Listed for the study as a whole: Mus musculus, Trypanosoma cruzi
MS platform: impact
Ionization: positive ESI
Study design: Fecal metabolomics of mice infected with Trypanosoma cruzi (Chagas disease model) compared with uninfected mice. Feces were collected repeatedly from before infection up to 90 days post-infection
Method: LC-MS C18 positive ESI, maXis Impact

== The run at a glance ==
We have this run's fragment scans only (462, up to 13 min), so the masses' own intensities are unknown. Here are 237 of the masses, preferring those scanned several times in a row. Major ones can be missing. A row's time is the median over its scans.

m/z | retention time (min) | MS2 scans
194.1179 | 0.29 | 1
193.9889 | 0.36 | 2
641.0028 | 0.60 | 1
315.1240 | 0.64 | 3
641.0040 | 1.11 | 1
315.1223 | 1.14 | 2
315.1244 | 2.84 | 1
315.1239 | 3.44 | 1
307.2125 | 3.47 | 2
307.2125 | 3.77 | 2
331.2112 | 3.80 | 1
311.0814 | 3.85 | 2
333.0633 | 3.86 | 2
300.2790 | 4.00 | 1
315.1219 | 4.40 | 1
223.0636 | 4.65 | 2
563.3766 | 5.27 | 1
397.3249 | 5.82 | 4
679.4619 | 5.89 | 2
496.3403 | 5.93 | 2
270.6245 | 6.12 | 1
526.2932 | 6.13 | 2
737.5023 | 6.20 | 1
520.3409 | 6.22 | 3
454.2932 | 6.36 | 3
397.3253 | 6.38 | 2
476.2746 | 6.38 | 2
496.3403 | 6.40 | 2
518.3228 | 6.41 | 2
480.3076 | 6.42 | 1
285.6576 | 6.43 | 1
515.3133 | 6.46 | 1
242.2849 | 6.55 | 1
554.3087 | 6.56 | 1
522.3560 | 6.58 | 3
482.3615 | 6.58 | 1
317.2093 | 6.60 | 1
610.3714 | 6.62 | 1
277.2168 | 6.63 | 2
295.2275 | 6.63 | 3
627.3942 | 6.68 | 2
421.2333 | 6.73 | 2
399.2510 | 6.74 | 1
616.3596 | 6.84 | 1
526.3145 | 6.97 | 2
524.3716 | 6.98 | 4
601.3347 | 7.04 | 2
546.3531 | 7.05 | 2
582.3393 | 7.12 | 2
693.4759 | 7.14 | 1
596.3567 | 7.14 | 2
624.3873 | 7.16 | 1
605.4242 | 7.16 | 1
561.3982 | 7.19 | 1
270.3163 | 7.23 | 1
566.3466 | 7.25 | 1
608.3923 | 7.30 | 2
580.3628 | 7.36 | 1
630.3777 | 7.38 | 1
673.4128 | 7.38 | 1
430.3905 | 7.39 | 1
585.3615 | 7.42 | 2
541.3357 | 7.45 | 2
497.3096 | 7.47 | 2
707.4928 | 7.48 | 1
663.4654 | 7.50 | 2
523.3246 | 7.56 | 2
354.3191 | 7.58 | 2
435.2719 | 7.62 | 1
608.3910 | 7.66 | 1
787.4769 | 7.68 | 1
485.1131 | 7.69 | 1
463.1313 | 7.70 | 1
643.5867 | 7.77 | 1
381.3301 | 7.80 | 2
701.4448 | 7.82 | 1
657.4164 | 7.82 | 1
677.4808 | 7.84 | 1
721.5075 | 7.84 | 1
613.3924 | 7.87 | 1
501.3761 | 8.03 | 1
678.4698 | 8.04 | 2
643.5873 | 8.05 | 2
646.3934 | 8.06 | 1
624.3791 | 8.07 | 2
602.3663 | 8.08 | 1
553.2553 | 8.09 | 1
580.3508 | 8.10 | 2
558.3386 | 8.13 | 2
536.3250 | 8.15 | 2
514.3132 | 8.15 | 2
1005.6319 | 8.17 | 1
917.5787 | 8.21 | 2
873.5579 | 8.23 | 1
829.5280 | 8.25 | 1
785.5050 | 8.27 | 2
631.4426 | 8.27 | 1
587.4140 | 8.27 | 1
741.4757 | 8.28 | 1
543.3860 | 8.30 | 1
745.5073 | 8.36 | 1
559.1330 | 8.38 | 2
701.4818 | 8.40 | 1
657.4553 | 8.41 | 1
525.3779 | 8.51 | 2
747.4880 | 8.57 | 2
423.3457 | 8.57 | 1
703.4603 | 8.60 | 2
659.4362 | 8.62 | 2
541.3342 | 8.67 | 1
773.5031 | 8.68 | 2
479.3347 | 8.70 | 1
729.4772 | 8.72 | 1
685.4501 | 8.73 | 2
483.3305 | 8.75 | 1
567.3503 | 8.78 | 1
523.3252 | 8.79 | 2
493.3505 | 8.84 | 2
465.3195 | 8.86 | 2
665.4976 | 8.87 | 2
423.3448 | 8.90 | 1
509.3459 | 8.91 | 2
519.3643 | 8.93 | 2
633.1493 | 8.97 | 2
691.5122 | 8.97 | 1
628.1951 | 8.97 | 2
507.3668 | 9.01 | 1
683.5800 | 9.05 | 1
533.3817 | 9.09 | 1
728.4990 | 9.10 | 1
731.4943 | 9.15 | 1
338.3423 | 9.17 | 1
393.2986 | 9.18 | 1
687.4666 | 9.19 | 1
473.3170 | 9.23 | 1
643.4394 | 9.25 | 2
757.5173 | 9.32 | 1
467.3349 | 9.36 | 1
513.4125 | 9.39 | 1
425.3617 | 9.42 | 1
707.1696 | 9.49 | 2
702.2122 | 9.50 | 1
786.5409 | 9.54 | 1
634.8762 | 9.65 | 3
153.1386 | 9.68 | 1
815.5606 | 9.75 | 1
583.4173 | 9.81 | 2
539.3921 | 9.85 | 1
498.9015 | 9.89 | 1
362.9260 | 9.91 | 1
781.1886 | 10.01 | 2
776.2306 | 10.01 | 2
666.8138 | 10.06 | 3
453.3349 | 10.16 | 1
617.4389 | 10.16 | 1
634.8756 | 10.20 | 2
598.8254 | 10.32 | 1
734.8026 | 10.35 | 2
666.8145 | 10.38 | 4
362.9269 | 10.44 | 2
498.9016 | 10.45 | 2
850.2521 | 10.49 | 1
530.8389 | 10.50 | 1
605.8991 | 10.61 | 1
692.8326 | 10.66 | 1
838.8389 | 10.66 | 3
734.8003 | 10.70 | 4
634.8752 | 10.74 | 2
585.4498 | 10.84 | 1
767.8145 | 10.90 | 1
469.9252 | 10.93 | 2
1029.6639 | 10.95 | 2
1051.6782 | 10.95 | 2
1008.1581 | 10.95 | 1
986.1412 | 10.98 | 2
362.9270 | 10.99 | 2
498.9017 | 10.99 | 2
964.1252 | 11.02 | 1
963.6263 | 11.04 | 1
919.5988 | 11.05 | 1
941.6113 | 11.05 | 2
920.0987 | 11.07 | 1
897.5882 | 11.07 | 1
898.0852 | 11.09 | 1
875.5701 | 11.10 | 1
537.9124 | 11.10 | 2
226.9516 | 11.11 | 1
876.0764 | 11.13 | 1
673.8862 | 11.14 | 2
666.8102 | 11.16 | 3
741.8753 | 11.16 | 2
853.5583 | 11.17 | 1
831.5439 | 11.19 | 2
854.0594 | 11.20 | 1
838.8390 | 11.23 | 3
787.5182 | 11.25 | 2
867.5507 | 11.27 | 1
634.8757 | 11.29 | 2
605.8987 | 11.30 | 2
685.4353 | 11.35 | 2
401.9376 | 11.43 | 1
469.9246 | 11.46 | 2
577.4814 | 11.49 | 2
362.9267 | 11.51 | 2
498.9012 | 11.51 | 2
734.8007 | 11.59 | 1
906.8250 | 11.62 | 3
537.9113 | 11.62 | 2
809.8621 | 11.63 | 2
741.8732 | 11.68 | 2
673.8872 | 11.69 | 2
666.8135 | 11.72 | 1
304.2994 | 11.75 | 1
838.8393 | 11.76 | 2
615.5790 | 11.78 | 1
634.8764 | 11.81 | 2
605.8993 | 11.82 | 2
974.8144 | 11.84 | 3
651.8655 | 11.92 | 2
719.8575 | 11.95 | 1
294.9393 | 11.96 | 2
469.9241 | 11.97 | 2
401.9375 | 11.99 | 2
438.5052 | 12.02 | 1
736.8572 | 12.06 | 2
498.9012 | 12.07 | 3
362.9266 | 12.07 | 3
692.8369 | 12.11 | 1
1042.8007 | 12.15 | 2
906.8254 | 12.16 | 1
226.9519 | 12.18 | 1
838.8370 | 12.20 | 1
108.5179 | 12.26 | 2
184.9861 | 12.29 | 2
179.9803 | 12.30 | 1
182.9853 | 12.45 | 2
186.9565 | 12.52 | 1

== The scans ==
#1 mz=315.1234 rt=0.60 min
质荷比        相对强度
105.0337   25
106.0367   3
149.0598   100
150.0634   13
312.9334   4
[M+H]+ of C18H18O5, probably Diethylene glycol dibenzoate, O=C(OCCOCCOC(=O)c1ccccc1)c1ccccc1. Estimated probability 0.84.
Structure candidates for C18H18O5 [M+H]+, most likely first: Diethylene glycol dibenzoate, O=C(OCCOCCOC(=O)c1ccccc1)c1ccccc1 (0.84); other (0.16)
Fragment ions: 105.0337 = C7H5O+ benzoyl; 149.0598 = C9H9O2+ (piece *CCOC(=O)c1ccccc1)

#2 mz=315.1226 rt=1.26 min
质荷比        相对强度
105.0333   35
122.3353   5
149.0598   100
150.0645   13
[M+H]+ of C18H18O5, probably Diethylene glycol dibenzoate, O=C(OCCOCCOC(=O)c1ccccc1)c1ccccc1. Estimated probability 0.84.
Structure candidates for C18H18O5 [M+H]+, most likely first: Diethylene glycol dibenzoate, O=C(OCCOCCOC(=O)c1ccccc1)c1ccccc1 (0.84); other (0.16)
Fragment ions: 105.0333 = C7H5O+ benzoyl; 149.0598 = C9H9O2+ (piece *CCOC(=O)c1ccccc1)

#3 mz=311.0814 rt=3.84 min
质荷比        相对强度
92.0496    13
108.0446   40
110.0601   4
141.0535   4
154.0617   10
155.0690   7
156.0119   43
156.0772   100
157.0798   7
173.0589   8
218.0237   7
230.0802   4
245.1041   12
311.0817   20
[M+H]+ of C12H14N4O4S, probably Sulfadimethoxine, COc1cc(NS(=O)(=O)c2ccc(N)cc2)nc(OC)n1. Estimated probability 0.79.
Structure candidates for C12H14N4O4S [M+H]+, most likely first: Sulfadimethoxine, COc1cc(NS(=O)(=O)c2ccc(N)cc2)nc(OC)n1 (0.79); sulphamoprine, COc1cc(OC)nc(NS(=O)(=O)c2ccc(N)cc2)n1 (0.09); Sulfadoxine, COc1ncnc(NS(=O)(=O)c2ccc(N)cc2)c1OC (0.05); other (0.07)
Fragment ions: 92.0496 = C6H6N+ (piece *c1ccc(N)cc1); 108.0446 = C6H6NO+; 110.0601 = C6H8NO+; 154.0617 = C6H8N3O2+ (piece *Nc1cc(OC)nc(OC)n1); 156.0119 = C6H6NO2S+ (piece *S(=O)(=O)c1ccc(N)cc1); 156.0772 = C6H10N3O2+ (piece *Nc1cc(OC)nc(OC)n1); 218.0237 = C6H8N3O4S+ (piece *S(=O)(=O)Nc1cc(OC)nc(OC)n1); 245.1041 = C12H13N4O2+; 311.0817 = precursor

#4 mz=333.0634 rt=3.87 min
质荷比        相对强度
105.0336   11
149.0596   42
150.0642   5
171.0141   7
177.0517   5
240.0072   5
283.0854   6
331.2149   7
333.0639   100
Comes out with scan 3, and the two masses fit one molecule, C12H14N4O4S, as [M+H]+ there and [M+Na]+ here. [M+Na]+ of C12H14N4O4S; probably Sulfadimethoxine, COc1cc(NS(=O)(=O)c2ccc(N)cc2)nc(OC)n1 or a near isomer. Estimated probability 0.70. Class: Benzene and substituted derivatives. A better scan would help confirm this.
Structure candidates for C12H14N4O4S [M+Na]+, most likely first: Sulfadimethoxine, COc1cc(NS(=O)(=O)c2ccc(N)cc2)nc(OC)n1 (0.23); other (0.77)
Fragment ions: 105.0336 = C7H5O+; 149.0596 = C9H9O2+; 177.0517 = C8H10NaO3+; 240.0072 = C8H6N3O4S+; 333.0639 = precursor

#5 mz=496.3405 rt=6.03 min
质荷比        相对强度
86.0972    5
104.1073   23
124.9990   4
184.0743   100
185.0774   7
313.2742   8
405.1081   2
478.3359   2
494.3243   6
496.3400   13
[M+H]+ of LPC 16:0, C24H50NO7P (rule-based lipid annotation). Branching and the place of the chain on the backbone are not determined.
Fragment ions: 86.0972 = C5H12N+; 104.1073 = C5H14NO+; 184.0743 = C5H15NO4P+; 313.2742 = C19H37O3+; 496.3400 = precursor

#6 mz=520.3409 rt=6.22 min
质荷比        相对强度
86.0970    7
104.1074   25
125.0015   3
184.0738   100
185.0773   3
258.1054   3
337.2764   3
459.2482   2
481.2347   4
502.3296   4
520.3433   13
Lipid: LPC 18:2 (C26H50NO7P, [M+H]+).
Fragment ions: 86.0970 = C5H12N+; 104.1074 = C5H14NO+; 184.0738 = C5H15NO4P+; 502.3296 = C26H49NO6P+; 520.3433 = precursor

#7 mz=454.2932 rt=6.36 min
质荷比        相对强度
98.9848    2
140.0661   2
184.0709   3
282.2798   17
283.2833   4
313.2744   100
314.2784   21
Lipid: LPE 16:0 (C21H44NO7P, [M+H]+).
Fragment ions: 282.2798 = C18H36NO+; 313.2744 = C19H37O3+

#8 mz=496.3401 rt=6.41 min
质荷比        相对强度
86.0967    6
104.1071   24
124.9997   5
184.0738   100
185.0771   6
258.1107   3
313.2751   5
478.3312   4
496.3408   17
Level 3: LPC 16:0 | C24H50NO7P | [M+H]+.
Fragment ions: 86.0967 = C5H12N+; 104.1071 = C5H14NO+; 124.9997 = C2H6O4P+; 184.0738 = C5H15NO4P+; 313.2751 = C19H37O3+; 496.3408 = precursor

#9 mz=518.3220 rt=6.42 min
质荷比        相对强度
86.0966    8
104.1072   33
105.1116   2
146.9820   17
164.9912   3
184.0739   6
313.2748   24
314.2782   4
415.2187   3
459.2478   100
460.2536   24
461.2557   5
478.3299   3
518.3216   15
Appears at about the same time as scan 8, and together they fit one molecule, C24H50NO7P, as [M+H]+ there and [M+Na]+ here. [M+Na]+ of C24H50NO7P. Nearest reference: LPC 16:0; the fit is partial.
Fragment ions: 86.0966 = C5H12N+; 104.1072 = C5H14NO+; 146.9820 = C2H5NaO4P+; 313.2748 = C19H37O3+; 459.2478 = C21H41NaO7P+; 518.3216 = precursor

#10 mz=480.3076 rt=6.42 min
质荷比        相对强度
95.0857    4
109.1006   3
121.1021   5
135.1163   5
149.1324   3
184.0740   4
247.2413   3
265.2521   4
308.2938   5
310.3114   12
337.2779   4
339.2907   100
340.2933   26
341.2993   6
LPE 18:1, C23H46NO7P, [M+H]+; lysophosphatidylethanolamine by its class-specific fragments.
Fragment ions: 95.0857 = C7H11+; 121.1021 = C9H13+; 135.1163 = C10H15+; 310.3114 = C20H40NO+; 339.2907 = C21H39O3+

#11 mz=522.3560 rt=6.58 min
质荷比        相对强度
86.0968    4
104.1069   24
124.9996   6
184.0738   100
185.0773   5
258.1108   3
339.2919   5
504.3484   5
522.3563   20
lysophosphatidylcholine; LPC 18:1; C26H52NO7P; [M+H]+. The chain is known only by its carbons and double bonds.
Fragment ions: 86.0968 = C5H12N+; 104.1069 = C5H14NO+; 124.9996 = C2H6O4P+; 184.0738 = C5H15NO4P+; 522.3563 = precursor

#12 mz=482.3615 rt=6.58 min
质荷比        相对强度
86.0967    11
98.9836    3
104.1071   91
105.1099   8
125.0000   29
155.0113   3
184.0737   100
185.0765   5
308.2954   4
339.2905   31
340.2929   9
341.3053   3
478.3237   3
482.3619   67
Likely the lipid LPC O-16:0 (C24H52NO6P, [M+H]+). Estimated probability 0.74.
Fragment ions: 86.0967 = C5H12N+; 104.1071 = C5H14NO+; 125.0000 = C2H6O4P+; 184.0737 = C5H15NO4P+; 339.2905 = C21H39O3+; 482.3619 = precursor

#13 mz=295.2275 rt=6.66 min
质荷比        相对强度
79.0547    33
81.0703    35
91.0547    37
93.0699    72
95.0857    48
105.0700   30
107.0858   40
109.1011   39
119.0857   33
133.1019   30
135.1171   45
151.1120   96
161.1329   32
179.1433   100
Likely formula C18H30O3 ([M+H]+, ion C18H31O3+). Estimated probability 0.92.
Fragment ions: 79.0547 = C6H7+; 81.0703 = C6H9+; 91.0547 = C7H7+; 93.0699 = C7H9+; 95.0857 = C7H11+; 105.0700 = C8H9+; 107.0858 = C8H11+; 109.1011 = C8H13+; 119.0857 = C9H11+; 133.1019 = C10H13+; 135.1171 = C10H15+; 151.1120 = C10H15O+; 161.1329 = C12H17+; 179.1433 = C12H19O+

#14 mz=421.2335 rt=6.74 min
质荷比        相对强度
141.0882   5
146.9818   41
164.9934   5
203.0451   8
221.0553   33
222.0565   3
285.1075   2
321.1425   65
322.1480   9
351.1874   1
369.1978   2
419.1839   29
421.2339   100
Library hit: Tri(butoxyethyl)phosphate; C18H39O7P; [M+Na]+; CCCCOCCOP(=O)(OCCOCCCC)OCCOCCCC.
Fragment ions: 141.0882 = C6H14NaO2+; 146.9818 = C2H5NaO4P+; 203.0451 = C6H13NaO4P+; 221.0553 = C6H15NaO5P+; 421.2339 = precursor

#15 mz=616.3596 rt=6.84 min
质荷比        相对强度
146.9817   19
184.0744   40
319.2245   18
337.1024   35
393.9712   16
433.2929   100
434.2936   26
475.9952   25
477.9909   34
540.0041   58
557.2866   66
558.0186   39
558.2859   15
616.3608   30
Tentatively the lipid PC 21:1;O (C29H56NO9P, [M+Na]+). Estimated probability 0.59.
Fragment ions: 146.9817 = C2H5NaO4P+; 319.2245 = C18H32NaO3+; 433.2929 = C24H42NaO5+; 557.2866 = C26H47NaO9P+; 616.3608 = precursor

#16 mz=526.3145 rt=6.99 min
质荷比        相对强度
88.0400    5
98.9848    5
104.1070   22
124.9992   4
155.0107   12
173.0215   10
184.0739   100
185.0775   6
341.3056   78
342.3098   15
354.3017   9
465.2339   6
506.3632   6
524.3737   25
Tentatively the lipid LPS 18:0 (C24H48NO9P, [M+H]+). Estimated probability 0.58.
Fragment ions: 88.0400 = C3H6NO2+; 98.9848 = H4O4P+; 104.1070 = C5H14NO+; 124.9992 = C2H6O4P+; 155.0107 = C3H8O5P+; 173.0215 = C3H10O6P+; 184.0739 = C5H15NO4P+; 341.3056 = C21H41O3+; 354.3017 = C21H40NO3+

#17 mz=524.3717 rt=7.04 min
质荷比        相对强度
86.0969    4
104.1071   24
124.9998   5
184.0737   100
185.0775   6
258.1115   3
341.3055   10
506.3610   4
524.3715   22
lysophosphatidylcholine; LPC 18:0; C26H54NO7P; [M+H]+.
Fragment ions: 104.1071 = C5H14NO+; 124.9998 = C2H6O4P+; 184.0737 = C5H15NO4P+; 341.3055 = C21H41O3+; 506.3610 = C26H53NO6P+; 524.3715 = precursor

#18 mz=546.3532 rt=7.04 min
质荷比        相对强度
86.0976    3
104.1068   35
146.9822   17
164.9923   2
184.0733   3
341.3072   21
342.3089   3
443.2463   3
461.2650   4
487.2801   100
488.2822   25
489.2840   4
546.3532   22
Comes out with scan 17, and together they fit one molecule, C26H54NO7P, as [M+H]+ there and [M+Na]+ here. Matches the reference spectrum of LPC 18:0: C26H54NO7P, ion [M+Na]+.
Fragment ions: 104.1068 = C5H14NO+; 146.9822 = C2H5NaO4P+; 341.3072 = C24H39N+•; 487.2801 = C23H45NaO7P+; 546.3532 = precursor

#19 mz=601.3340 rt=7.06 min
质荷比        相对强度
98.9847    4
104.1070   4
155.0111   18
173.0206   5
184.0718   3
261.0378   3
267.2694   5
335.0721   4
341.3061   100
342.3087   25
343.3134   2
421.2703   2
Likely the lipid LPI 18:0 (C27H53O12P, [M+H]+). Estimated probability 0.77.
Fragment ions: 155.0111 = C3H8O5P+; 173.0206 = C3H10O6P+; 267.2694 = C18H35O+; 341.3061 = C21H41O3+

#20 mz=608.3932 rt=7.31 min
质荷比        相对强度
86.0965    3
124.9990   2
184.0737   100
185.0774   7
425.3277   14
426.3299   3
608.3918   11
Tentatively the lipid PC 22:1;O (C30H58NO9P, [M+H]+). Estimated probability 0.60.
Fragment ions: 184.0737 = C5H15NO4P+; 425.3277 = C25H45O5+; 608.3918 = precursor

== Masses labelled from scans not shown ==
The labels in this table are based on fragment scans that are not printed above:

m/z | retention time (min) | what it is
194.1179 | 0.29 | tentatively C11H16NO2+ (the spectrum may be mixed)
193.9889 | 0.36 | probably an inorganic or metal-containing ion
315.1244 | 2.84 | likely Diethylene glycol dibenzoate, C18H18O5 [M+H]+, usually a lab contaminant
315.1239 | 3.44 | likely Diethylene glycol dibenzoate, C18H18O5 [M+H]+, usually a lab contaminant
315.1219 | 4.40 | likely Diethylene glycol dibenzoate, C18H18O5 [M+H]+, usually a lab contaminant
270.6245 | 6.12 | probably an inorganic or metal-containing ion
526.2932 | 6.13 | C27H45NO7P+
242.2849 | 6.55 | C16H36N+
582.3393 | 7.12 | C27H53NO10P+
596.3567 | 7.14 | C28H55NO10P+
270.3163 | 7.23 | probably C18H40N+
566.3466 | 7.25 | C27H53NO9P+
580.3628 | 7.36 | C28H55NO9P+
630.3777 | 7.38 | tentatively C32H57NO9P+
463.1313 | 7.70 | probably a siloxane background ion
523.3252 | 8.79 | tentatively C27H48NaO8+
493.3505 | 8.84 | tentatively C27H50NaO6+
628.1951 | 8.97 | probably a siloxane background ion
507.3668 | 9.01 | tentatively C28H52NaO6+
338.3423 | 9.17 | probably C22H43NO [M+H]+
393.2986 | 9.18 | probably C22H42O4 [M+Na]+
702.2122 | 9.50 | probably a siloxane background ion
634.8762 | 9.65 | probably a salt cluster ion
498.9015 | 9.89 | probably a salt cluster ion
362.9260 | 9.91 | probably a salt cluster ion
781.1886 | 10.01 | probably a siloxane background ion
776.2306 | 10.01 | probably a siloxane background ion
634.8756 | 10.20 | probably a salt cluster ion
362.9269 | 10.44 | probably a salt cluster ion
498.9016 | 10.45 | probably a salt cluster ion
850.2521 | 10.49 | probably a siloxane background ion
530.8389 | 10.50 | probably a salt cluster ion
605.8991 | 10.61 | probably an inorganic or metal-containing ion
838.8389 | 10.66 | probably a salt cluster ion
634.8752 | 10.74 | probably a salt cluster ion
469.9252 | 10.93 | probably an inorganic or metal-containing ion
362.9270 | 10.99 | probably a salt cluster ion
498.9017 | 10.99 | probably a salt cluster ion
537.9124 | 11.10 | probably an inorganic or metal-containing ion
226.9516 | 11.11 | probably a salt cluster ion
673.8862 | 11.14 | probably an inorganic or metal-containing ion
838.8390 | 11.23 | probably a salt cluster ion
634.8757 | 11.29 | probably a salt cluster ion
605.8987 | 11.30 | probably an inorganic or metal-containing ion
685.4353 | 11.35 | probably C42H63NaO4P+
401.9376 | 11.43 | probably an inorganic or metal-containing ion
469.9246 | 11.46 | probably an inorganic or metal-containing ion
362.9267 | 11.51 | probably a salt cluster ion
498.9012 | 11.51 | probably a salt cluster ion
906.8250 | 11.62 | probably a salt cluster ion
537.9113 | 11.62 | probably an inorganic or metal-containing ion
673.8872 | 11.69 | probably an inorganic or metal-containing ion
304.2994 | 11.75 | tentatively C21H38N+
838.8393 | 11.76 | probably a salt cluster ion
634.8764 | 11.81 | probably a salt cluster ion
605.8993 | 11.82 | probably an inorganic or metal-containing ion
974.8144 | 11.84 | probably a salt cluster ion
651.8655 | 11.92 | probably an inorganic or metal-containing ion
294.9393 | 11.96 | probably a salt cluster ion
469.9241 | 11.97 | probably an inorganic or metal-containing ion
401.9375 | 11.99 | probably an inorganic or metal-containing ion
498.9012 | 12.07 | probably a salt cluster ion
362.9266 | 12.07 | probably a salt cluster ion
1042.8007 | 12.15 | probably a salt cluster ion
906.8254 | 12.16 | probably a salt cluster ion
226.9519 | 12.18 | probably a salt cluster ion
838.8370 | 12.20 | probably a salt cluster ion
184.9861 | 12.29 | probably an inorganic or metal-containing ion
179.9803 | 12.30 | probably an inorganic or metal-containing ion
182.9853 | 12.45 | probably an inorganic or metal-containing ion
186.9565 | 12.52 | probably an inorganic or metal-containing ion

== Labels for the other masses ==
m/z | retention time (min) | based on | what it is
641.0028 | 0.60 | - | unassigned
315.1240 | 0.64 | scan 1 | likely Diethylene glycol dibenzoate, C18H18O5 [M+H]+, usually a lab contaminant
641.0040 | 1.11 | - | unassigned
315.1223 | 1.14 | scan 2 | likely Diethylene glycol dibenzoate, C18H18O5 [M+H]+, usually a lab contaminant
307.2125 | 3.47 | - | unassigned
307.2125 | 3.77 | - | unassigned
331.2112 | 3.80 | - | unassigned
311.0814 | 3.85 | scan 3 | likely Sulfadimethoxine, C12H14N4O4S [M+H]+, often an added standard
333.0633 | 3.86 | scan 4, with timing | probably [M+Na]+ of the molecule that gives 311.0814 (likely Sulfadimethoxine), often an added standard
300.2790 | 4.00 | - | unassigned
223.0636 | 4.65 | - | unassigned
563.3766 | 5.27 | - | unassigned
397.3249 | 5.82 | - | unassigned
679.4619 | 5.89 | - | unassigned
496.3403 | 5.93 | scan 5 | LPC 16:0, C24H50NO7P [M+H]+
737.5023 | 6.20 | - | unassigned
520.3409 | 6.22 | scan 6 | LPC 18:2, C26H50NO7P [M+H]+
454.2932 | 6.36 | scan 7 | LPE 16:0, C21H44NO7P [M+H]+
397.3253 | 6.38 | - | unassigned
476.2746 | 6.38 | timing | probably [M+Na]+ of the molecule that gives 454.2932 (LPE 16:0)
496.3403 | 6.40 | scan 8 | LPC 16:0, C24H50NO7P [M+H]+
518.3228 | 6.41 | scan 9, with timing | probably [M+Na]+ of the molecule that gives 496.3403 (LPC 16:0)
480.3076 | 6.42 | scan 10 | LPE 18:1, C23H46NO7P [M+H]+
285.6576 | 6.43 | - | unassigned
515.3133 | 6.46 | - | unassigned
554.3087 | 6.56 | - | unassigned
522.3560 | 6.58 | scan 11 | LPC 18:1, C26H52NO7P [M+H]+
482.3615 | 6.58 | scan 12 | likely LPC O-16:0, C24H52NO6P [M+H]+
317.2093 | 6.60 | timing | probably [M+Na]+ of the molecule that gives 295.2275 (C18H30O3)
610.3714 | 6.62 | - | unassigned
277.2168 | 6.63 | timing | probably [M+H-H2O]+ of the molecule that gives 295.2275 (C18H30O3)
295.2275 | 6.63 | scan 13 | probably C18H30O3 [M+H]+
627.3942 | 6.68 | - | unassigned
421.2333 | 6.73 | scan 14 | putatively Tri(butoxyethyl)phosphate, C18H39O7P [M+Na]+, usually a lab contaminant
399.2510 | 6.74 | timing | probably [M+H]+ of the molecule that gives 421.2333 (putatively Tri(butoxyethyl)phosphate), usually a lab contaminant
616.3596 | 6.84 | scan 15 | tentatively PC 21:1;O, C29H56NO9P [M+Na]+
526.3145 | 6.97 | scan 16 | tentatively LPS 18:0, C24H48NO9P [M+H]+
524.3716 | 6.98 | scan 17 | LPC 18:0, C26H54NO7P [M+H]+
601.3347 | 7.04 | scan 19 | likely LPI 18:0, C27H53O12P [M+H]+
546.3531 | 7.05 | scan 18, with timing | probably [M+Na]+ of the molecule that gives 524.3716 (LPC 18:0)
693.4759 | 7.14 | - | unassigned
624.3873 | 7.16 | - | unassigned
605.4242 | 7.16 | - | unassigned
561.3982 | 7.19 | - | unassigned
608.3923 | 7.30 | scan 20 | tentatively PC 22:1;O, C30H58NO9P [M+H]+
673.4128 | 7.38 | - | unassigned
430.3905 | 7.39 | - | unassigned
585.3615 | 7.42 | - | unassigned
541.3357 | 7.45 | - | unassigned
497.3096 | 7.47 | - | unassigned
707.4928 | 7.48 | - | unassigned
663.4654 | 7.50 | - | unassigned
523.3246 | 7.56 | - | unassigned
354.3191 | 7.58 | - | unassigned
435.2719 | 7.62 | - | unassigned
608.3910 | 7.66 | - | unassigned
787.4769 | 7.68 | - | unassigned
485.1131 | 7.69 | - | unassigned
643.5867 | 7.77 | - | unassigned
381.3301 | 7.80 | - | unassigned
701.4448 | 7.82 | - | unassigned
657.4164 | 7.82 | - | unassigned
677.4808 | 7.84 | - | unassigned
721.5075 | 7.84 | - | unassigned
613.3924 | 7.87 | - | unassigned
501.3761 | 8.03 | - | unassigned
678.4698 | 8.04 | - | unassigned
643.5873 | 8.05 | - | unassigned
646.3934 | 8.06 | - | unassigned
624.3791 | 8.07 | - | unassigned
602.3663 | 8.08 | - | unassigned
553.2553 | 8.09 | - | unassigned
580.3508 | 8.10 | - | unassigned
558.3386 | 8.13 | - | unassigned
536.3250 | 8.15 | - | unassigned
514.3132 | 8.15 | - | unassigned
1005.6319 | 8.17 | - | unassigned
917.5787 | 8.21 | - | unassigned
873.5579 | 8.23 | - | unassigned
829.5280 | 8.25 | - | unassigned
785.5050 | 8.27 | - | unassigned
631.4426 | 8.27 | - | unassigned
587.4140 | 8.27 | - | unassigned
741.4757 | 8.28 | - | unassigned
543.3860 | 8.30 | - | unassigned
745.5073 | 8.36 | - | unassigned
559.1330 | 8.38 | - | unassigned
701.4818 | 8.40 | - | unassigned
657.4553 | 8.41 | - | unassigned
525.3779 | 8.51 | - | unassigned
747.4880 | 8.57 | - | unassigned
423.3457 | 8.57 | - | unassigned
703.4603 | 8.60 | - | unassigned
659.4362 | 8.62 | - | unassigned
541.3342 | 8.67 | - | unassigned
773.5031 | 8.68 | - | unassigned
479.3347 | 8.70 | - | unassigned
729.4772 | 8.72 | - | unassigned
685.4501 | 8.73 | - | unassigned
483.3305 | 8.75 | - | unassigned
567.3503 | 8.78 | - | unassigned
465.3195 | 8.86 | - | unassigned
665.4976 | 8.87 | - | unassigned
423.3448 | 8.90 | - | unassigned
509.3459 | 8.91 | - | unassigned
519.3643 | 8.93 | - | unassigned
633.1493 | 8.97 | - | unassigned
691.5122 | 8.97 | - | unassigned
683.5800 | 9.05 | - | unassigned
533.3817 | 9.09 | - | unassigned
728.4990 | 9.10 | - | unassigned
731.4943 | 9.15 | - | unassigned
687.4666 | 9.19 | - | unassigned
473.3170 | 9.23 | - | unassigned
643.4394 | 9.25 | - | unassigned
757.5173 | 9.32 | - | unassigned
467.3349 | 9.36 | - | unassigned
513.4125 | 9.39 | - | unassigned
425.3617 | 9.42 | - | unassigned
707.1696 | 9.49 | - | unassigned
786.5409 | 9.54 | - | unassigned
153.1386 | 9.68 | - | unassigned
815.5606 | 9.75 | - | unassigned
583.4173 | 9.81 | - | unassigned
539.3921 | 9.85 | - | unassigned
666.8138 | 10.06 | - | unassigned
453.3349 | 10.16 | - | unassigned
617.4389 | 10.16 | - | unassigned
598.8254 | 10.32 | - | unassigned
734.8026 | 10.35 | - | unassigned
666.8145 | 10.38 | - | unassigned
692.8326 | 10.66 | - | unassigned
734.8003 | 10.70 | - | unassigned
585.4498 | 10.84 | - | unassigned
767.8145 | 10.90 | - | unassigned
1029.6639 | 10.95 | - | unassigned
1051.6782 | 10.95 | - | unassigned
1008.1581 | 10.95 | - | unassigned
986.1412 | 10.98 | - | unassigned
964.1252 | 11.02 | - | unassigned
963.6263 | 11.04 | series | likely a PEG-type polymer or detergent, in a series 44.026 Da apart in neutral mass
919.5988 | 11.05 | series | likely a PEG-type polymer or detergent, in a series 44.026 Da apart in neutral mass
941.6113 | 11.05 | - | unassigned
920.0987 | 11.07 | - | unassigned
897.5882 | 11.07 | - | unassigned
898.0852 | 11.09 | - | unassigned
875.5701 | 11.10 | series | likely a PEG-type polymer or detergent, in a series 44.026 Da apart in neutral mass
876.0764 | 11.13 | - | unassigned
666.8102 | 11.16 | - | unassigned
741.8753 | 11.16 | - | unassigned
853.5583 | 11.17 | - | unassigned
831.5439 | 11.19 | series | likely a PEG-type polymer or detergent, in a series 44.026 Da apart in neutral mass
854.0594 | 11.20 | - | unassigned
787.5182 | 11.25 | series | likely a PEG-type polymer or detergent, in a series 44.026 Da apart in neutral mass
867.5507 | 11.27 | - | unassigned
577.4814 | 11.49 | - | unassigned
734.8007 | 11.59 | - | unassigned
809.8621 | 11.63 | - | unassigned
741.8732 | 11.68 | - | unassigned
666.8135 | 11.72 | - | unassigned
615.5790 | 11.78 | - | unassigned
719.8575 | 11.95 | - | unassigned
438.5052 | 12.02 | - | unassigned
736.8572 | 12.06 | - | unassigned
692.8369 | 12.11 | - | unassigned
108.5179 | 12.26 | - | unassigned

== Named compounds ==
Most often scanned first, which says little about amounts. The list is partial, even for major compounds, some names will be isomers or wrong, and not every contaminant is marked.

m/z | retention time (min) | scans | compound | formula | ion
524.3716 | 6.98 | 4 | LPC 18:0 | C26H54NO7P | [M+H]+
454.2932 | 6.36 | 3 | LPE 16:0 | C21H44NO7P | [M+H]+
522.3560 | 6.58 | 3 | LPC 18:1 | C26H52NO7P | [M+H]+
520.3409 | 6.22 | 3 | LPC 18:2 | C26H50NO7P | [M+H]+
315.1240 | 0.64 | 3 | likely Diethylene glycol dibenzoate, usually a lab contaminant | C18H18O5 | [M+H]+
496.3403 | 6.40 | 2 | LPC 16:0 | C24H50NO7P | [M+H]+
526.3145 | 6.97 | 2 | tentatively LPS 18:0 | C24H48NO9P | [M+H]+
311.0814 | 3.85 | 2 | likely Sulfadimethoxine, often an added standard | C12H14N4O4S | [M+H]+
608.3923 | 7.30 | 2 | tentatively PC 22:1;O | C30H58NO9P | [M+H]+
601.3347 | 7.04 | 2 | likely LPI 18:0 | C27H53O12P | [M+H]+
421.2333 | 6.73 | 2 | putatively Tri(butoxyethyl)phosphate, usually a lab contaminant | C18H39O7P | [M+Na]+
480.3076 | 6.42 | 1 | LPE 18:1 | C23H46NO7P | [M+H]+
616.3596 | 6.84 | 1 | tentatively PC 21:1;O | C29H56NO9P | [M+Na]+
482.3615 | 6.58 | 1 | likely LPC O-16:0 | C24H52NO6P | [M+H]+